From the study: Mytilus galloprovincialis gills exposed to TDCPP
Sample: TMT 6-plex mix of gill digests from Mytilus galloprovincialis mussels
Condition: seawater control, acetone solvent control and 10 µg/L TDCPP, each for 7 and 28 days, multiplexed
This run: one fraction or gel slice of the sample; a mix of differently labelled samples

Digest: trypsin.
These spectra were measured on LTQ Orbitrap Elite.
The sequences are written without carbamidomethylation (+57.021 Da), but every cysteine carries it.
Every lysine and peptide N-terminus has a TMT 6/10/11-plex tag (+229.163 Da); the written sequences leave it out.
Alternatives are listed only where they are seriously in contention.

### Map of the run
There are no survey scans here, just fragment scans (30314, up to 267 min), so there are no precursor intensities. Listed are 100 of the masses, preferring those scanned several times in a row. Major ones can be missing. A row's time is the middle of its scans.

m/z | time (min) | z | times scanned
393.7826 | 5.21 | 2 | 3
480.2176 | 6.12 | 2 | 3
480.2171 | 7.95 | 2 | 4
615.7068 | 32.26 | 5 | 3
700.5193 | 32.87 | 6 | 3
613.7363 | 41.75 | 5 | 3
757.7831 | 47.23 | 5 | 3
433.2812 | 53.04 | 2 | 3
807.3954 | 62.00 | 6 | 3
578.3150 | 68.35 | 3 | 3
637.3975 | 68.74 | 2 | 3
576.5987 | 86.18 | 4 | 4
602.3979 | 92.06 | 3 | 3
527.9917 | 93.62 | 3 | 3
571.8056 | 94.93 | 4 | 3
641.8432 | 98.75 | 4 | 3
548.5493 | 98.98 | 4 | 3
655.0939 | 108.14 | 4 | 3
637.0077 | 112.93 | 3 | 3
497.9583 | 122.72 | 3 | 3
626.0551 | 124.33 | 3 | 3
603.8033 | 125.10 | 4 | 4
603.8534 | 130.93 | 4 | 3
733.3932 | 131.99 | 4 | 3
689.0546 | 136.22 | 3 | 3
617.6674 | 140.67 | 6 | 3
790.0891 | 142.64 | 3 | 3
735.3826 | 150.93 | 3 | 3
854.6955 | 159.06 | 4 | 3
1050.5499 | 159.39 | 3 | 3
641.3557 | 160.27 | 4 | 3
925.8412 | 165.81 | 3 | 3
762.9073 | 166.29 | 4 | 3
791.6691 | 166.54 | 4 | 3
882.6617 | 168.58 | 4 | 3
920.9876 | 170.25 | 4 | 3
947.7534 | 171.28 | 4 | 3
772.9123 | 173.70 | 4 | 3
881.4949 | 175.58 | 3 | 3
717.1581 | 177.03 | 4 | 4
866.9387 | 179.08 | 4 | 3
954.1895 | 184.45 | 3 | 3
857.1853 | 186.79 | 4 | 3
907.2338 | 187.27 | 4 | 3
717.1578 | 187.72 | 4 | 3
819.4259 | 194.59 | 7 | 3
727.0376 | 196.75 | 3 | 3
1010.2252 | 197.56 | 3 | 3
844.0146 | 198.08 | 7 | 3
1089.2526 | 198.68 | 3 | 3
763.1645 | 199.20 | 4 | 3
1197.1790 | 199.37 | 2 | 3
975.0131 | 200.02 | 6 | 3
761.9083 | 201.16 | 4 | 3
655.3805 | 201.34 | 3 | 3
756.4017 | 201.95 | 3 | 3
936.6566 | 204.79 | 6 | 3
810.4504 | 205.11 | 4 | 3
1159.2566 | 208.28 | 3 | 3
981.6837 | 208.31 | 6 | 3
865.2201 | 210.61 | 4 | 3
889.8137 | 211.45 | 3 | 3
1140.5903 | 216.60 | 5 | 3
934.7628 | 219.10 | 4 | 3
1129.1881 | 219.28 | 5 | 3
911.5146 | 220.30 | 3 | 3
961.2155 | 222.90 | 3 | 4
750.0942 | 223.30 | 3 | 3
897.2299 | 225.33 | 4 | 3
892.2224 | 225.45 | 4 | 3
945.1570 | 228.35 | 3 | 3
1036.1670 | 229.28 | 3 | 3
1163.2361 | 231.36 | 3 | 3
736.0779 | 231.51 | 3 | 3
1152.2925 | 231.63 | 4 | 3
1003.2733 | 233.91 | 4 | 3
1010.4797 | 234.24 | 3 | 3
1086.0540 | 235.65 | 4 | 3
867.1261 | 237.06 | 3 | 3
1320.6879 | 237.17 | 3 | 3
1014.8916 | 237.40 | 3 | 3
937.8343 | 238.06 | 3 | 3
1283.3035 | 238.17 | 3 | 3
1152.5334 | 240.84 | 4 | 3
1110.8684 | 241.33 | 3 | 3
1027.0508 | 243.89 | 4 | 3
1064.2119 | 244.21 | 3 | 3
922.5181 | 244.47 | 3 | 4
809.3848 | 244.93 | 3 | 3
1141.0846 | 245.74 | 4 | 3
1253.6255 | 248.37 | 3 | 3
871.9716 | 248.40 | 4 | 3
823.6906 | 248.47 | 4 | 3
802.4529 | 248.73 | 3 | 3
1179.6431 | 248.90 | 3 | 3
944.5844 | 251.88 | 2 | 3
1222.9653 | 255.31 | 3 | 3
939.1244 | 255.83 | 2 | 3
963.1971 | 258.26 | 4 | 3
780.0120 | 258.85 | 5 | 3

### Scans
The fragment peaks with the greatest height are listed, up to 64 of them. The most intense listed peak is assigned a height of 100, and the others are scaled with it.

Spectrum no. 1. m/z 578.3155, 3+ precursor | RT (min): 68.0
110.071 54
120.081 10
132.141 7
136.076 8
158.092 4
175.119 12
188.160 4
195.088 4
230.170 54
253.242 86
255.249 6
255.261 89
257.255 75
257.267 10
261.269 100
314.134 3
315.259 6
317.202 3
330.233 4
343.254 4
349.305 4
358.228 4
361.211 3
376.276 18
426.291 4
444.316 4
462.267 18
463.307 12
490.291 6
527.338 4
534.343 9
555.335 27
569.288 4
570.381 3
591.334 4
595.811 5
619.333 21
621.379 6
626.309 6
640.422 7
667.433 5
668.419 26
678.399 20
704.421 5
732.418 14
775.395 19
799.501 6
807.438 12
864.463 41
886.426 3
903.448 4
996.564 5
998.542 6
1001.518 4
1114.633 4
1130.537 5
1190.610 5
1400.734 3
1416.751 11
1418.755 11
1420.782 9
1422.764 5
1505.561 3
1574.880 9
Fragment assignments:
y(1) 376.276
y(2) 463.307
y(3) 534.343
y(4) 621.379
y(5) 678.399
y(6) 807.438
y(7) 864.463
y(8) 1001.518
b(1) 343.254
b(2) 490.291
b(3) 619.333
b(4) 732.418
b(2)-CH4SO 426.291
b(3)-CH4SO 555.335
b(4)-CH4SO 668.419
a(1) 315.259
a(3) 591.334
a(4) 704.421
Imm-H 110.071
tag ion 230.170
Proposed sequence: LM[Oxidation]ELHGEGSASK
Confidence: confident, 99%

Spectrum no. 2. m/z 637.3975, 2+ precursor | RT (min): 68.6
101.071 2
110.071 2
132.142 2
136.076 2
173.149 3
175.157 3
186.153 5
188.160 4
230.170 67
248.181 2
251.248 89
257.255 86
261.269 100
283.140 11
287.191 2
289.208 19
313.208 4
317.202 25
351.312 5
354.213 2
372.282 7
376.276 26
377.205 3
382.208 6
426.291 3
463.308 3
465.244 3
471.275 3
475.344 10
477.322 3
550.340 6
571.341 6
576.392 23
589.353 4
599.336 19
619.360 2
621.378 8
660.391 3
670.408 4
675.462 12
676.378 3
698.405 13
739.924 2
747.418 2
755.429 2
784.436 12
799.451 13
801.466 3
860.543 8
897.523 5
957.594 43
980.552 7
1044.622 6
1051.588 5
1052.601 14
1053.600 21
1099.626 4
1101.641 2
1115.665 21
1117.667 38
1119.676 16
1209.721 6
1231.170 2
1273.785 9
Fragment assignments:
y(1) 376.276
y(2) 475.344
y(3) 576.392
y(4) 675.462
y(6) 860.543
y(7) 957.594
b(1) 317.202
b(3) 471.275
b(4) 599.336
b(5) 698.405
b(6) 799.451
a(1) 289.208
a(4) 571.341
a(5) 670.408
parent 1273.785
internal PGQ 283.140
internal PGQV 382.208
Imm-Q 101.071
tag ion 230.170
Proposed sequence: SPGQVTVK
Confidence: confident, 99%

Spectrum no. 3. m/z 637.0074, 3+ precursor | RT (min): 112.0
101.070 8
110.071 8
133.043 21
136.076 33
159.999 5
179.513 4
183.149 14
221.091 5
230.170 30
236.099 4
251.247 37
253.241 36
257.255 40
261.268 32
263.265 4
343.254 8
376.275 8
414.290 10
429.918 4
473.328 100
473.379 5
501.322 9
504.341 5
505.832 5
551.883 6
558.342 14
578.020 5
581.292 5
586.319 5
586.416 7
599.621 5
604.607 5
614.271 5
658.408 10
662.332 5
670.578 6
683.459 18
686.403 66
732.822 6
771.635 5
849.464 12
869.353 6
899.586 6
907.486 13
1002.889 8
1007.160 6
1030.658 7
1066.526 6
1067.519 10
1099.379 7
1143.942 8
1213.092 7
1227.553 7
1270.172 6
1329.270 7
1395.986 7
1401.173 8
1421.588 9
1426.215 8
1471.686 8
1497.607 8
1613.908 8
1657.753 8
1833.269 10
Fragment assignments:
y(1) 376.275
y(2) 473.328
y(3) 586.416
y(4) 683.459
b(1) 343.254
b(2) 414.290
b(3) 501.322
b(4) 558.342
b(5) 686.403
b(6) 849.464
b(8) 1066.526
a(5) 658.408
Imm-Q 101.070
Imm-C(cam) 133.043
Imm-Y 136.076
tag ion 230.170
Proposed sequence: LASGQYGCCPIPK
Confidence: confident, 99%

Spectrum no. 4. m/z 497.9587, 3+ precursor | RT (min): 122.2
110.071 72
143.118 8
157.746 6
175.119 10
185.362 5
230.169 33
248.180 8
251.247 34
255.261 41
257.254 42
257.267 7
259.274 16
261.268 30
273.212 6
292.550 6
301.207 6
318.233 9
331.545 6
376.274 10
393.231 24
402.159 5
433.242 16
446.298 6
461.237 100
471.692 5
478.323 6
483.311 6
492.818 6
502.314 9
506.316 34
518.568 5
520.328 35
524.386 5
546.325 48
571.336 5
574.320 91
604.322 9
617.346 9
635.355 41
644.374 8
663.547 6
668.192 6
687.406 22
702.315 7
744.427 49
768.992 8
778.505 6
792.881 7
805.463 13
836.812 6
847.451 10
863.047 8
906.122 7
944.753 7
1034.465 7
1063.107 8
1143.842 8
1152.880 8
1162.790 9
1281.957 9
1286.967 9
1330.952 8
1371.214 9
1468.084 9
Fragment assignments:
y(1) 376.274
y(3) 520.328
y(4) 635.355
y(6) 805.463
b(1) 301.207
b(2) 461.237
b(3) 574.320
b(4) 687.406
b(5) 744.427
y(3)-H2O 502.314
y(4)-H2O 617.346
a(1) 273.212
a(2) 433.242
a(3) 546.325
tag ion 230.169
Proposed sequence: ACIIGLDGSK
Confidence: confident, 99%

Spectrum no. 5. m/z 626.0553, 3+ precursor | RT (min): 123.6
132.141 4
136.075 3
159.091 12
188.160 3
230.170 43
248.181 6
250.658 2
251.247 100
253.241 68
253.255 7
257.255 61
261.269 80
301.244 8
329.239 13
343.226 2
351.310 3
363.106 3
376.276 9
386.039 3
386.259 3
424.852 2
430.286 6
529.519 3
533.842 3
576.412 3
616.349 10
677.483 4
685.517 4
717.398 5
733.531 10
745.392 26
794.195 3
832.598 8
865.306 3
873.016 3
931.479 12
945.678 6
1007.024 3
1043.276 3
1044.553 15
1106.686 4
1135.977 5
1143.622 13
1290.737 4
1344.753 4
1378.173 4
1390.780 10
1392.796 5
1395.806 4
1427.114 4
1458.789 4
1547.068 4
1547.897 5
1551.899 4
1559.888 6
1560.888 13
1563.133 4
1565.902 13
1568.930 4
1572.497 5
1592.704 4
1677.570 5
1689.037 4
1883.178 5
Fragment assignments:
y(1) 376.276
y(2) 733.531
y(3) 832.598
y(4) 945.678
y(9) 1547.897
b(1) 329.239
b(2) 430.286
b(4) 616.349
b(5) 745.392
b(6) 931.479
b(7) 1044.553
b(8) 1143.622
a(1) 301.244
a(5) 717.398
Imm-W 159.091
tag ion 230.170
Proposed sequence: VTGEEWLVKK
Confidence: confident, 99%

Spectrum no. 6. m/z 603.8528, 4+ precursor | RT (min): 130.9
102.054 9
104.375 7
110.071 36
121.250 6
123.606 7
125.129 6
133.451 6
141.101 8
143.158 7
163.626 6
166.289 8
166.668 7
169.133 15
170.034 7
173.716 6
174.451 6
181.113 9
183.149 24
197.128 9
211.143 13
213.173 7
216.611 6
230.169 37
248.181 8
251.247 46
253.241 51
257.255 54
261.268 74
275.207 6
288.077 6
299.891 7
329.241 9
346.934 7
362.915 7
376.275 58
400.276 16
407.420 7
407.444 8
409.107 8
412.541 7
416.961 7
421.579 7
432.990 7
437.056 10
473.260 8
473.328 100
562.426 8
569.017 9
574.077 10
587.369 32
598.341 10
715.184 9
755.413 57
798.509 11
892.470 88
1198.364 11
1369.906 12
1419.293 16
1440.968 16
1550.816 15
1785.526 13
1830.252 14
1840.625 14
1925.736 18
Fragment assignments:
y(1) 376.275
y(2) 473.328
y(3) 587.369
b(1) 329.241
b(2) 400.276
b(5) 755.413
b(6) 892.470
Imm-E 102.054
Imm-H 110.071
tag ion 230.169
Proposed sequence: VAPEEHPVLLTEAPLNPK
Confidence: fairly confident, 90%

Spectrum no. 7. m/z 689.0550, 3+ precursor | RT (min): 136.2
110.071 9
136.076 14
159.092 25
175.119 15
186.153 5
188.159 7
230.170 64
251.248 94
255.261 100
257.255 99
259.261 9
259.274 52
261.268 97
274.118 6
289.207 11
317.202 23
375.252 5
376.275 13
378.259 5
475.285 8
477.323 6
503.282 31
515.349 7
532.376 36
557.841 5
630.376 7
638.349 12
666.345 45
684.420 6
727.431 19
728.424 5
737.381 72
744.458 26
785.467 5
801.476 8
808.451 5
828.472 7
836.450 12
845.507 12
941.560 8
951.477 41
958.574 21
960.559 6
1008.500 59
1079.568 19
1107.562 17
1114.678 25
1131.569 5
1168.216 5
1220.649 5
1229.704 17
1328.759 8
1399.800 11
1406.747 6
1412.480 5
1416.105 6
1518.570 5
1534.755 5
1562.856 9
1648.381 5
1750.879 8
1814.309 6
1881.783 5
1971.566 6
Fragment assignments:
y(1) 175.119
y(2) 532.376
y(4) 744.458
y(5) 845.507
y(8) 1114.678
y(8)++ 557.841
y(9) 1229.704
y(10) 1328.759
y(11) 1399.800
y(12) 1562.856
b(1) 317.202
b(2) 503.282
b(3) 666.345
b(4) 737.381
b(5) 836.450
b(6) 951.477
b(7) 1008.500
b(8) 1107.562
b(9) 1220.649
y(2)-NH3 515.349
y(3)-NH3 630.376
y(4)-NH3 727.431
y(5)-NH3 828.472
y(6)-NH3 941.560
a(1) 289.207
a(2) 475.285
a(3) 638.349
a(5) 808.451
a(8) 1079.568
Imm-Y 136.076
Imm-W 159.092
tag ion 230.170
Proposed sequence: SWYAVDGVLTPDKR
Confidence: confident, 99%

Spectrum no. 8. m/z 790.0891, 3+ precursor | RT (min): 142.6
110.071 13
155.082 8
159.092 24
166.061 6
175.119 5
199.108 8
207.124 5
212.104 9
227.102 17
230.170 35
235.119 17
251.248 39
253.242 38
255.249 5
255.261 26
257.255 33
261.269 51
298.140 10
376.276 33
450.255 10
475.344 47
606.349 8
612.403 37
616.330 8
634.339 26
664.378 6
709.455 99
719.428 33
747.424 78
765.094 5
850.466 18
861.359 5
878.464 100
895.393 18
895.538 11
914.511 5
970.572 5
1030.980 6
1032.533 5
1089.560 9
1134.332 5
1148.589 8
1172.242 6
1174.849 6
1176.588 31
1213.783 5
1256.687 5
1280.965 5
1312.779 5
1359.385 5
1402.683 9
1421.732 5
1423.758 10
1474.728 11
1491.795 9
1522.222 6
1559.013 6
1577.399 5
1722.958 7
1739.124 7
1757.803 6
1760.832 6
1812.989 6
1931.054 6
Fragment assignments:
y(1) 376.276
y(2) 475.344
y(3) 612.403
y(4) 709.455
y(5) 895.538
b(2) 450.255
b(4) 634.339
b(5) 747.424
b(6) 878.464
b(8) 1032.533
b(9) 1089.560
b(10) 1176.588
b(12) 1402.683
b(4)-H2O 616.330
a(4) 606.349
a(5) 719.428
a(6) 850.466
a(10) 1148.589
internal GP 155.082
internal PE-CO 199.108
internal PH-CO 207.124
internal PGG 212.104
internal PE 227.102
internal PH 235.119
internal PEA 298.140
Imm-H 110.071
Imm-W 159.092
tag ion 230.170
Proposed sequence: YGPSLMPGGSPEAWPHVK
Confidence: confident, 99%

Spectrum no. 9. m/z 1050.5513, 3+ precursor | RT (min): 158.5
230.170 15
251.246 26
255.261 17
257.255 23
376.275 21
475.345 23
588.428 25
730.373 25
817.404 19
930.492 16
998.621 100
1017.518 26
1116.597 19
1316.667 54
Fragment assignments:
y(1) 376.275
y(2) 475.345
y(3) 588.428
y(7) 998.621
b(4) 730.373
b(5) 817.404
b(6) 930.492
b(7) 1017.518
b(8) 1116.597
b(10) 1316.667
tag ion 230.170
Proposed sequence: AYHESLSVAEITNACFEPANQLVK
Confidence: fairly confident, 90%

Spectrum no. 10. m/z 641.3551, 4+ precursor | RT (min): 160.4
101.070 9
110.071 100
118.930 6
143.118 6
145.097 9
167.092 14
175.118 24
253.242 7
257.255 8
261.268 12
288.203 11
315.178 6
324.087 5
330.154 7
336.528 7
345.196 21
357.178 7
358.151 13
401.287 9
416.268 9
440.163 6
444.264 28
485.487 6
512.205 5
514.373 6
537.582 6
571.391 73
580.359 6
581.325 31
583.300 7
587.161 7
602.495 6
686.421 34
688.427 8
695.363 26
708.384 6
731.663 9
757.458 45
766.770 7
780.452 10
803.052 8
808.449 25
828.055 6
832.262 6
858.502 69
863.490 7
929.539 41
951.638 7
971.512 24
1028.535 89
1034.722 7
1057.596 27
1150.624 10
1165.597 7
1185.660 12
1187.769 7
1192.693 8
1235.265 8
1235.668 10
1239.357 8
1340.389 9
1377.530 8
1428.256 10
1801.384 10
Fragment assignments:
y(1) 175.118
y(2) 288.203
y(3) 401.287
y(4) 514.373
y(5) 571.391
y(6) 686.421
y(7) 757.458
y(8) 858.502
y(9) 929.539
y(10) 1057.596
y(11) 1185.660
b(1) 345.196
b(2) 444.264
b(3) 581.325
b(4) 695.363
b(5) 808.449
b(6) 971.512
b(7) 1028.535
b(8) 1165.597
b(8)++ 583.300
a(2) 416.268
a(5) 780.452
internal ADGL 357.178
internal YGH 358.151
Imm-Q 101.070
Imm-H 110.071
Proposed sequence: DVHNIYGHLVQQATADGLILR
Confidence: confident, 99%

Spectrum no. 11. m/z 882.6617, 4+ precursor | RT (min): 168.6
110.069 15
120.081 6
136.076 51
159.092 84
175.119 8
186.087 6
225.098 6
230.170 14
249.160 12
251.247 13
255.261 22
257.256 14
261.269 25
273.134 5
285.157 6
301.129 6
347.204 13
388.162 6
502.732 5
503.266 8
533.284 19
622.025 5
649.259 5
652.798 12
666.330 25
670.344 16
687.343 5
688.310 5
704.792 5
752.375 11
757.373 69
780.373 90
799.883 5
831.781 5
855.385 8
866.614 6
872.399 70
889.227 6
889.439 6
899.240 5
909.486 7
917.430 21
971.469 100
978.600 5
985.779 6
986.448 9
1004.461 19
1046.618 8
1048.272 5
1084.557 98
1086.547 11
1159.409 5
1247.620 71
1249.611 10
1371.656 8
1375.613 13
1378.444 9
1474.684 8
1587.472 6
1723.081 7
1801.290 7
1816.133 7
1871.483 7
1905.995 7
Fragment assignments:
y(1) 175.119
y(3) 347.204
y(4) 533.284
y(5) 670.344
y(6) 757.373
y(7) 872.399
y(8) 971.469
y(9) 1084.557
y(10) 1247.620
b(3) 503.266
b(4) 666.330
b(5) 780.373
b(6) 917.430
b(7) 1004.461
b(7)++ 502.732
b(9)++ 652.798
b(10) 1375.613
b(10)++ 688.310
b(11) 1474.684
b(7)-H2O 986.448
a(5) 752.375
a(6) 889.439
internal NA 186.087
internal HS 225.098
internal WN-CO 273.134
internal NAV 285.157
internal WN 301.129
internal SWN 388.162
Imm-H 110.069
Imm-Y 136.076
Imm-W 159.092
tag ion 230.170
Proposed sequence: GSEYNHSWNAVYIDDNWYLVDSHWATR
Confidence: confident, 99%

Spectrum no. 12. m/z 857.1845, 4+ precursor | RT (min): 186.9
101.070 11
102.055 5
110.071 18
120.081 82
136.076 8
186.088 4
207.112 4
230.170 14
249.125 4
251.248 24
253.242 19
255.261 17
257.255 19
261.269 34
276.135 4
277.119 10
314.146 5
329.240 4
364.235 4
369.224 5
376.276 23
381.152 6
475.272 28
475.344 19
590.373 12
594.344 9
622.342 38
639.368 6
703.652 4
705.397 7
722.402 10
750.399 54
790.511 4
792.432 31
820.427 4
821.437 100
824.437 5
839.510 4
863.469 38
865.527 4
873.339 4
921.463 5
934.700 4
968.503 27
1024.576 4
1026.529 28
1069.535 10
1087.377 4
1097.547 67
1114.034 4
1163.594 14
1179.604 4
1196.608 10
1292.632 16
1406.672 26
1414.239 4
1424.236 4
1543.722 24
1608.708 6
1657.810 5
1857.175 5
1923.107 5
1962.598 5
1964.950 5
Fragment assignments:
y(1) 376.276
y(2) 475.344
y(3) 590.373
y(4) 705.397
y(5) 792.432
y(6) 863.469
y(7) 1026.529
y(8) 1163.594
y(9) 1292.632
y(10) 1406.672
y(11) 1543.722
b(3) 475.272
b(4) 622.342
b(5) 750.399
b(6) 821.437
b(7) 968.503
b(8) 1097.547
b(9) 1196.608
a(4) 594.344
a(5) 722.402
internal GQ 186.088
internal TF 249.125
internal FQ 276.135
internal FE 277.119
internal GQQ 314.146
internal LLH 364.235
internal HNE 381.152
Imm-Q 101.070
Imm-E 102.055
Imm-H 110.071
Imm-F 120.081
Imm-Y 136.076
tag ion 230.170
Proposed sequence: SGTFQAFEVFGQQLLHNEHYASDDVK
Confidence: confident, 99%

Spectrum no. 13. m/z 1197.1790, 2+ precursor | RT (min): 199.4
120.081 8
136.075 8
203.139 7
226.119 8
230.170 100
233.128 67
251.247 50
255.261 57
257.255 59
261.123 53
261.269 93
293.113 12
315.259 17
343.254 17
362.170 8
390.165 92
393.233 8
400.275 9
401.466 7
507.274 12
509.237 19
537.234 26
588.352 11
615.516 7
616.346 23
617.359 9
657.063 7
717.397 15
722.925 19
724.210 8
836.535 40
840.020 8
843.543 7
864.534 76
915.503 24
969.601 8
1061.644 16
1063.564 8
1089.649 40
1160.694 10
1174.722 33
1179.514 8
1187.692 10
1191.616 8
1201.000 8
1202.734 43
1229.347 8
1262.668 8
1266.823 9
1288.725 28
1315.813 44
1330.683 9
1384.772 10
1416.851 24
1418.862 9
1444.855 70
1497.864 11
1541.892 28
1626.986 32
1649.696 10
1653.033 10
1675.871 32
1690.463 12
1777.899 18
Fragment assignments:
y(2) 203.139
y(10) 1191.616
b(1) 393.233
b(2) 507.274
b(3) 864.534
b(5) 1089.649
b(6) 1202.734
b(7) 1315.813
b(8) 1444.855
b(8)++ 722.925
b(9) 1541.892
a(3) 836.535
a(5) 1061.644
a(8) 1416.851
internal PYE 390.165
internal PYEF 537.234
Imm-F 120.081
Imm-Y 136.075
tag ion 230.170
Proposed sequence: YNKPQILEPIPYEFIA
Confidence: confident, 99%

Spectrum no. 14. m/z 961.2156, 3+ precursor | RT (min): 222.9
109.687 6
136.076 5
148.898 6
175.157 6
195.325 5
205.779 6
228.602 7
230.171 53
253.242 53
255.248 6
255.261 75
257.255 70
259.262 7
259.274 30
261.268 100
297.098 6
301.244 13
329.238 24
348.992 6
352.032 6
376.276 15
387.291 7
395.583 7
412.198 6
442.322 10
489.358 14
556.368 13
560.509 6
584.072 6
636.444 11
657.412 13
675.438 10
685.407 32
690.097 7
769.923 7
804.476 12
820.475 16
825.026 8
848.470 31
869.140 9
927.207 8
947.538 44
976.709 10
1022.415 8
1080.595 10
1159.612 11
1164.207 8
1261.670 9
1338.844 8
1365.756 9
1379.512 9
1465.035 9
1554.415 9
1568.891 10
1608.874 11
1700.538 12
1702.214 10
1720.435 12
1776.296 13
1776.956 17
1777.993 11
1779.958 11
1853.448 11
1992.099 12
Fragment assignments:
y(1) 376.276
y(2) 489.358
y(3) 675.438
y(4) 804.476
y(6) 1080.595
y(9) 1365.756
b(1) 329.238
b(2) 442.322
b(3) 556.368
b(4) 685.407
b(5) 848.470
b(6) 947.538
b(8) 1159.612
a(1) 301.244
a(4) 657.412
a(5) 820.475
Imm-Y 136.076
tag ion 230.171
Proposed sequence: VLNEYVPDKLATFEEWLK
Confidence: confident, 99%

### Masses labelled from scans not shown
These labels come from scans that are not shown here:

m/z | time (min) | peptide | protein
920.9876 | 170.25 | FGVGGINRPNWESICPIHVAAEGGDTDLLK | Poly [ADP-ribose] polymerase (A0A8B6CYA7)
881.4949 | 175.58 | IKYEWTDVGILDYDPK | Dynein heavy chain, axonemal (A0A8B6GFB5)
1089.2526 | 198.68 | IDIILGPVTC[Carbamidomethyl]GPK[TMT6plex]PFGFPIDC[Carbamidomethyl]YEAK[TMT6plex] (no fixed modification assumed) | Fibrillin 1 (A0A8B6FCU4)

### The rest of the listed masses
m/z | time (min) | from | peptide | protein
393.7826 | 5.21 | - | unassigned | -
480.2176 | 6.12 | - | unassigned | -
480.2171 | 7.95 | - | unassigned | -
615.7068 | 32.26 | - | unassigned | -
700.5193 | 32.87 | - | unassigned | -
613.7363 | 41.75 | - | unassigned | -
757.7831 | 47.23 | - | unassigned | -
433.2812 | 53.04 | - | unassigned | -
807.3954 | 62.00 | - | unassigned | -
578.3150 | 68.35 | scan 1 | LM[Oxidation]ELHGEGSASK | Small ribosomal subunit protein eS1 (A0A8B6CX88)
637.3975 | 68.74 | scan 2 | SPGQVTVK | Nuclear pore complex protein Nup210 (A0A8B6F7I0)
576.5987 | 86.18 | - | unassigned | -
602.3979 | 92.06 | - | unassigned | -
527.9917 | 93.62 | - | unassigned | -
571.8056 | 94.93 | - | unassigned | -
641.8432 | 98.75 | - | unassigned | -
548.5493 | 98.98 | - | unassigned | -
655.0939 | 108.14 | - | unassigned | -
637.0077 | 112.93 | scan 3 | LASGQYGCCPIPK | Granulins domain-containing protein (A0A8B6EV71)
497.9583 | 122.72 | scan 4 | ACIIGLDGSK | Profilin (A0A8B6FT25)
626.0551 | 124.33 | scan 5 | VTGEEWLVKK | Major vault protein (A0A8B6C847)
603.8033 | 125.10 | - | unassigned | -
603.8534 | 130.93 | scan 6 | VAPEEHPVLLTEAPLNPK | Actin (A0A8B6GYR0)
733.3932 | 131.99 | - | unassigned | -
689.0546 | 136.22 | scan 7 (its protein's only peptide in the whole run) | SWYAVDGVLTPDKR | Citrate transport protein (A0A8B6GQ82) (rests on one peptide)
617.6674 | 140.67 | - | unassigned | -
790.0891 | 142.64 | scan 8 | YGPSLMPGGSPEAWPHVK | 6-phosphogluconate dehydrogenase, decarboxylating (A0A8B6H4C2)
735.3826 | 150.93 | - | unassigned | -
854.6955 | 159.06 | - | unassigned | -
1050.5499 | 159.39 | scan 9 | AYHESLSVAEITNACFEPANQLVK | a variant or close relative of Tubulin alpha chain (A0A8B6E981)
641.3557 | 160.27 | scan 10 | DVHNIYGHLVQQATADGLILR | Neutral alpha-glucosidase AB (A0A8B6E2Z9)
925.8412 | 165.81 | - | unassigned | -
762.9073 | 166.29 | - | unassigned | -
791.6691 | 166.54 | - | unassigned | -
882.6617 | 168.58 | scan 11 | GSEYNHSWNAVYIDDNWYLVDSHWATR | Transglutaminase-like domain-containing protein (A0A8B6H439)
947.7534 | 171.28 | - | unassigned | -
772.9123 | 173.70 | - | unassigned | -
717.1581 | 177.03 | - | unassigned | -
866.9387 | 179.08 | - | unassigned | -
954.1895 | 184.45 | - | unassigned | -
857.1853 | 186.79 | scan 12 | SGTFQAFEVFGQQLLHNEHYASDDVK | Spectrin alpha (A0A8B6D810)
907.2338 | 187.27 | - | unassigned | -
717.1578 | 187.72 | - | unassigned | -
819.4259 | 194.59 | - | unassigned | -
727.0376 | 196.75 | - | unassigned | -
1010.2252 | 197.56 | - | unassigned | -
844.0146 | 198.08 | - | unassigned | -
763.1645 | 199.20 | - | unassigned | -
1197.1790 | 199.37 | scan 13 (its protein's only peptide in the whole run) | YNKPQILEPIPYEFIA | Large ribosomal subunit protein eL21 (A0A8B6DM16) (rests on one peptide)
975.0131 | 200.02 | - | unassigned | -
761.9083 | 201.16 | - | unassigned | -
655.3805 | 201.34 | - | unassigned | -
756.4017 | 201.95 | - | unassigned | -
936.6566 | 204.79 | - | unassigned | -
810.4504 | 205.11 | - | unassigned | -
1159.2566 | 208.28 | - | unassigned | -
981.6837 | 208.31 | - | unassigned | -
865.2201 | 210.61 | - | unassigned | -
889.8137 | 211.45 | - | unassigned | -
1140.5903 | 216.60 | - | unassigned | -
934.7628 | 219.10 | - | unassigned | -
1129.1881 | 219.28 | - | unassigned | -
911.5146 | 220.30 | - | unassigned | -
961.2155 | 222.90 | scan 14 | VLNEYVPDKLATFEEWLK | Prostaglandin-H2 D-isomerase / glutathione transferase (A0A8B6GEG5)
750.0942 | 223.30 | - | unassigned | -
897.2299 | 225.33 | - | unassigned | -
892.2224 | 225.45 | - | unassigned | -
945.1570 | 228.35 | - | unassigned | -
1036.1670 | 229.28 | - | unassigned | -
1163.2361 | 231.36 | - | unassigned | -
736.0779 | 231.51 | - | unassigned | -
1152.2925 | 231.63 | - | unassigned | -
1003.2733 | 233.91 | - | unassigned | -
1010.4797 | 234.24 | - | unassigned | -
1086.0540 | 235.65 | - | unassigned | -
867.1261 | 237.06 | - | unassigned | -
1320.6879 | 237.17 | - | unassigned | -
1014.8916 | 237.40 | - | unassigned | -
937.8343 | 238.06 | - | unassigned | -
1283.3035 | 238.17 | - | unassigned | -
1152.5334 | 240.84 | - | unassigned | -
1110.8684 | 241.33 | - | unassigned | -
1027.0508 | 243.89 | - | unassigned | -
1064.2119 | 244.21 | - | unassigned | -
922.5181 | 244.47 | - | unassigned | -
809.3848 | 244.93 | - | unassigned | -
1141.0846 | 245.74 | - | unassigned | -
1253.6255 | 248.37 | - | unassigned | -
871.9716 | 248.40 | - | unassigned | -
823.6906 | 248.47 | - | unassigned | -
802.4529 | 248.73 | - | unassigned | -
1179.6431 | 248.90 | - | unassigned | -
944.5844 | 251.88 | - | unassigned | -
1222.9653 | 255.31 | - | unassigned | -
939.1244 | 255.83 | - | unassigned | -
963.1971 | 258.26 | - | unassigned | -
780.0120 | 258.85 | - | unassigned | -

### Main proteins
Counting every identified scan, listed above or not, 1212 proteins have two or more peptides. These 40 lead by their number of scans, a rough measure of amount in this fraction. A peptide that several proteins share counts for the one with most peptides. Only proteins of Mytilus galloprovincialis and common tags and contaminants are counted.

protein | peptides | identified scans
Actin (MGAL_10B092169A, A0A8B6GYR0) | 36 | 86
Tubulin beta chain (MGAL_10B065237, A0A8B6EYF6) | 28 | 70
Tubulin alpha chain (MGAL_10B051705, A0A8B6E981) | 30 | 63
Creatine kinase (MGAL_10B039074, A0A8B6G3F1) | 20 | 38
Rootletin (MGAL_10B030738, A0A8B6DTX0) | 28 | 33
Major vault protein (MGAL_10B062589, A0A8B6C847) | 24 | 33
Dynein heavy chain, axonemal (MGAL_10B085544, A0A8B6FT09) | 28 | 30
Spectrin alpha (MGAL_10B045158, A0A8B6D810) | 25 | 30
Calponin-homology (CH) domain-containing protein (MGAL_10B092334B, A0A8B6CDM1) | 25 | 30
Collagen, type VI, alpha (MGAL_10B022863, A0A8B6H779) | 27 | 29
Dynein heavy chain, axonemal (MGAL_10B063050, A0A8B6DPS1) | 22 | 28
Protein disulfide-isomerase (MGAL_10B011470, A0A8B6EJ02) | 18 | 27
Endoplasmic reticulum chaperone BIP (MGAL_10B043700, A0A8B6DZ82) | 17 | 26
Isocitrate dehydrogenase [NADP] (MGAL_10B004483, I1VYX3) | 17 | 26
Heat shock 70kDa protein 1/8 (MGAL_10B072421, A0A8B6E734) | 20 | 25
EF-hand domain-containing protein (MGAL_10B074860, A0A8B6GHU1) | 19 | 25
Poly [ADP-ribose] polymerase (MGAL_10B032600, A0A8B6CYA7) | 21 | 24
Heat shock protein 90 (hsp90-2, C0Z203) | 18 | 24
Uncharacterized protein (MGAL_10B077567, A0A8B6HIV7) | 17 | 23
Filamin (MGAL_10B000650, A0A8B6DL76) | 18 | 22
Uncharacterized protein (MGAL_10B067132, A0A8B6CJ24) | 18 | 22
Glyceraldehyde-3-phosphate dehydrogenase (MGAL_10B004219, A0A8B6DZ81) | 13 | 22
Peptidyl-prolyl cis-trans isomerase (MGAL_10B026660, A0A8B6BIH5) | 13 | 22
ATP synthase subunit alpha (MGAL_10B056553, A0A8B6CRC1) | 17 | 21
Profilin (MGAL_10B041021, A0A8B6FT25) | 11 | 21
Myosin heavy chain (MGAL_10B062845, A0A8B6EPW8) | 19 | 20
Alpha-1,4 glucan phosphorylase (MGAL_10B047227, A0A8B6CW94) | 17 | 20
Elongation factor 2 (MGAL_10B026869, A0A8B6EYD8) | 17 | 20
IF rod domain-containing protein (MGAL_10B045472, A0A8B6FYZ0) | 16 | 20
Transglutaminase-like domain-containing protein (MGAL_10B086807, A0A8B6H439) | 13 | 20
Clathrin heavy chain (MGAL_10B026917, A0A8B6GYC9) | 18 | 19
Elongation factor 1-alpha (EF1-alpha, Q6BD10) | 16 | 19
Dynein heavy chain, axonemal (MGAL_10B002493, A0A8B6FN07) | 14 | 19
Heat shock protein 90kDa beta (MGAL_10B072105, A0A8B6BR27) | 12 | 19
Histone H2B (H2B, Q6WV89) | 10 | 19
Putative C1q domain containing protein MgC1q6 (MgC1q6, F0V443) | 8 | 19
EF-hand domain-containing family member C2 (MGAL_10B086786, A0A8B6FB46) | 15 | 18
Tektin (MGAL_10B026084, A0A8B6GHQ1) | 15 | 18
ATP synthase subunit beta (MGAL_10B034457, A0A8B6H7T7) | 13 | 18
Dynein heavy chain, axonemal (MGAL_10B002920, A0A8B6BVQ6) | 15 | 17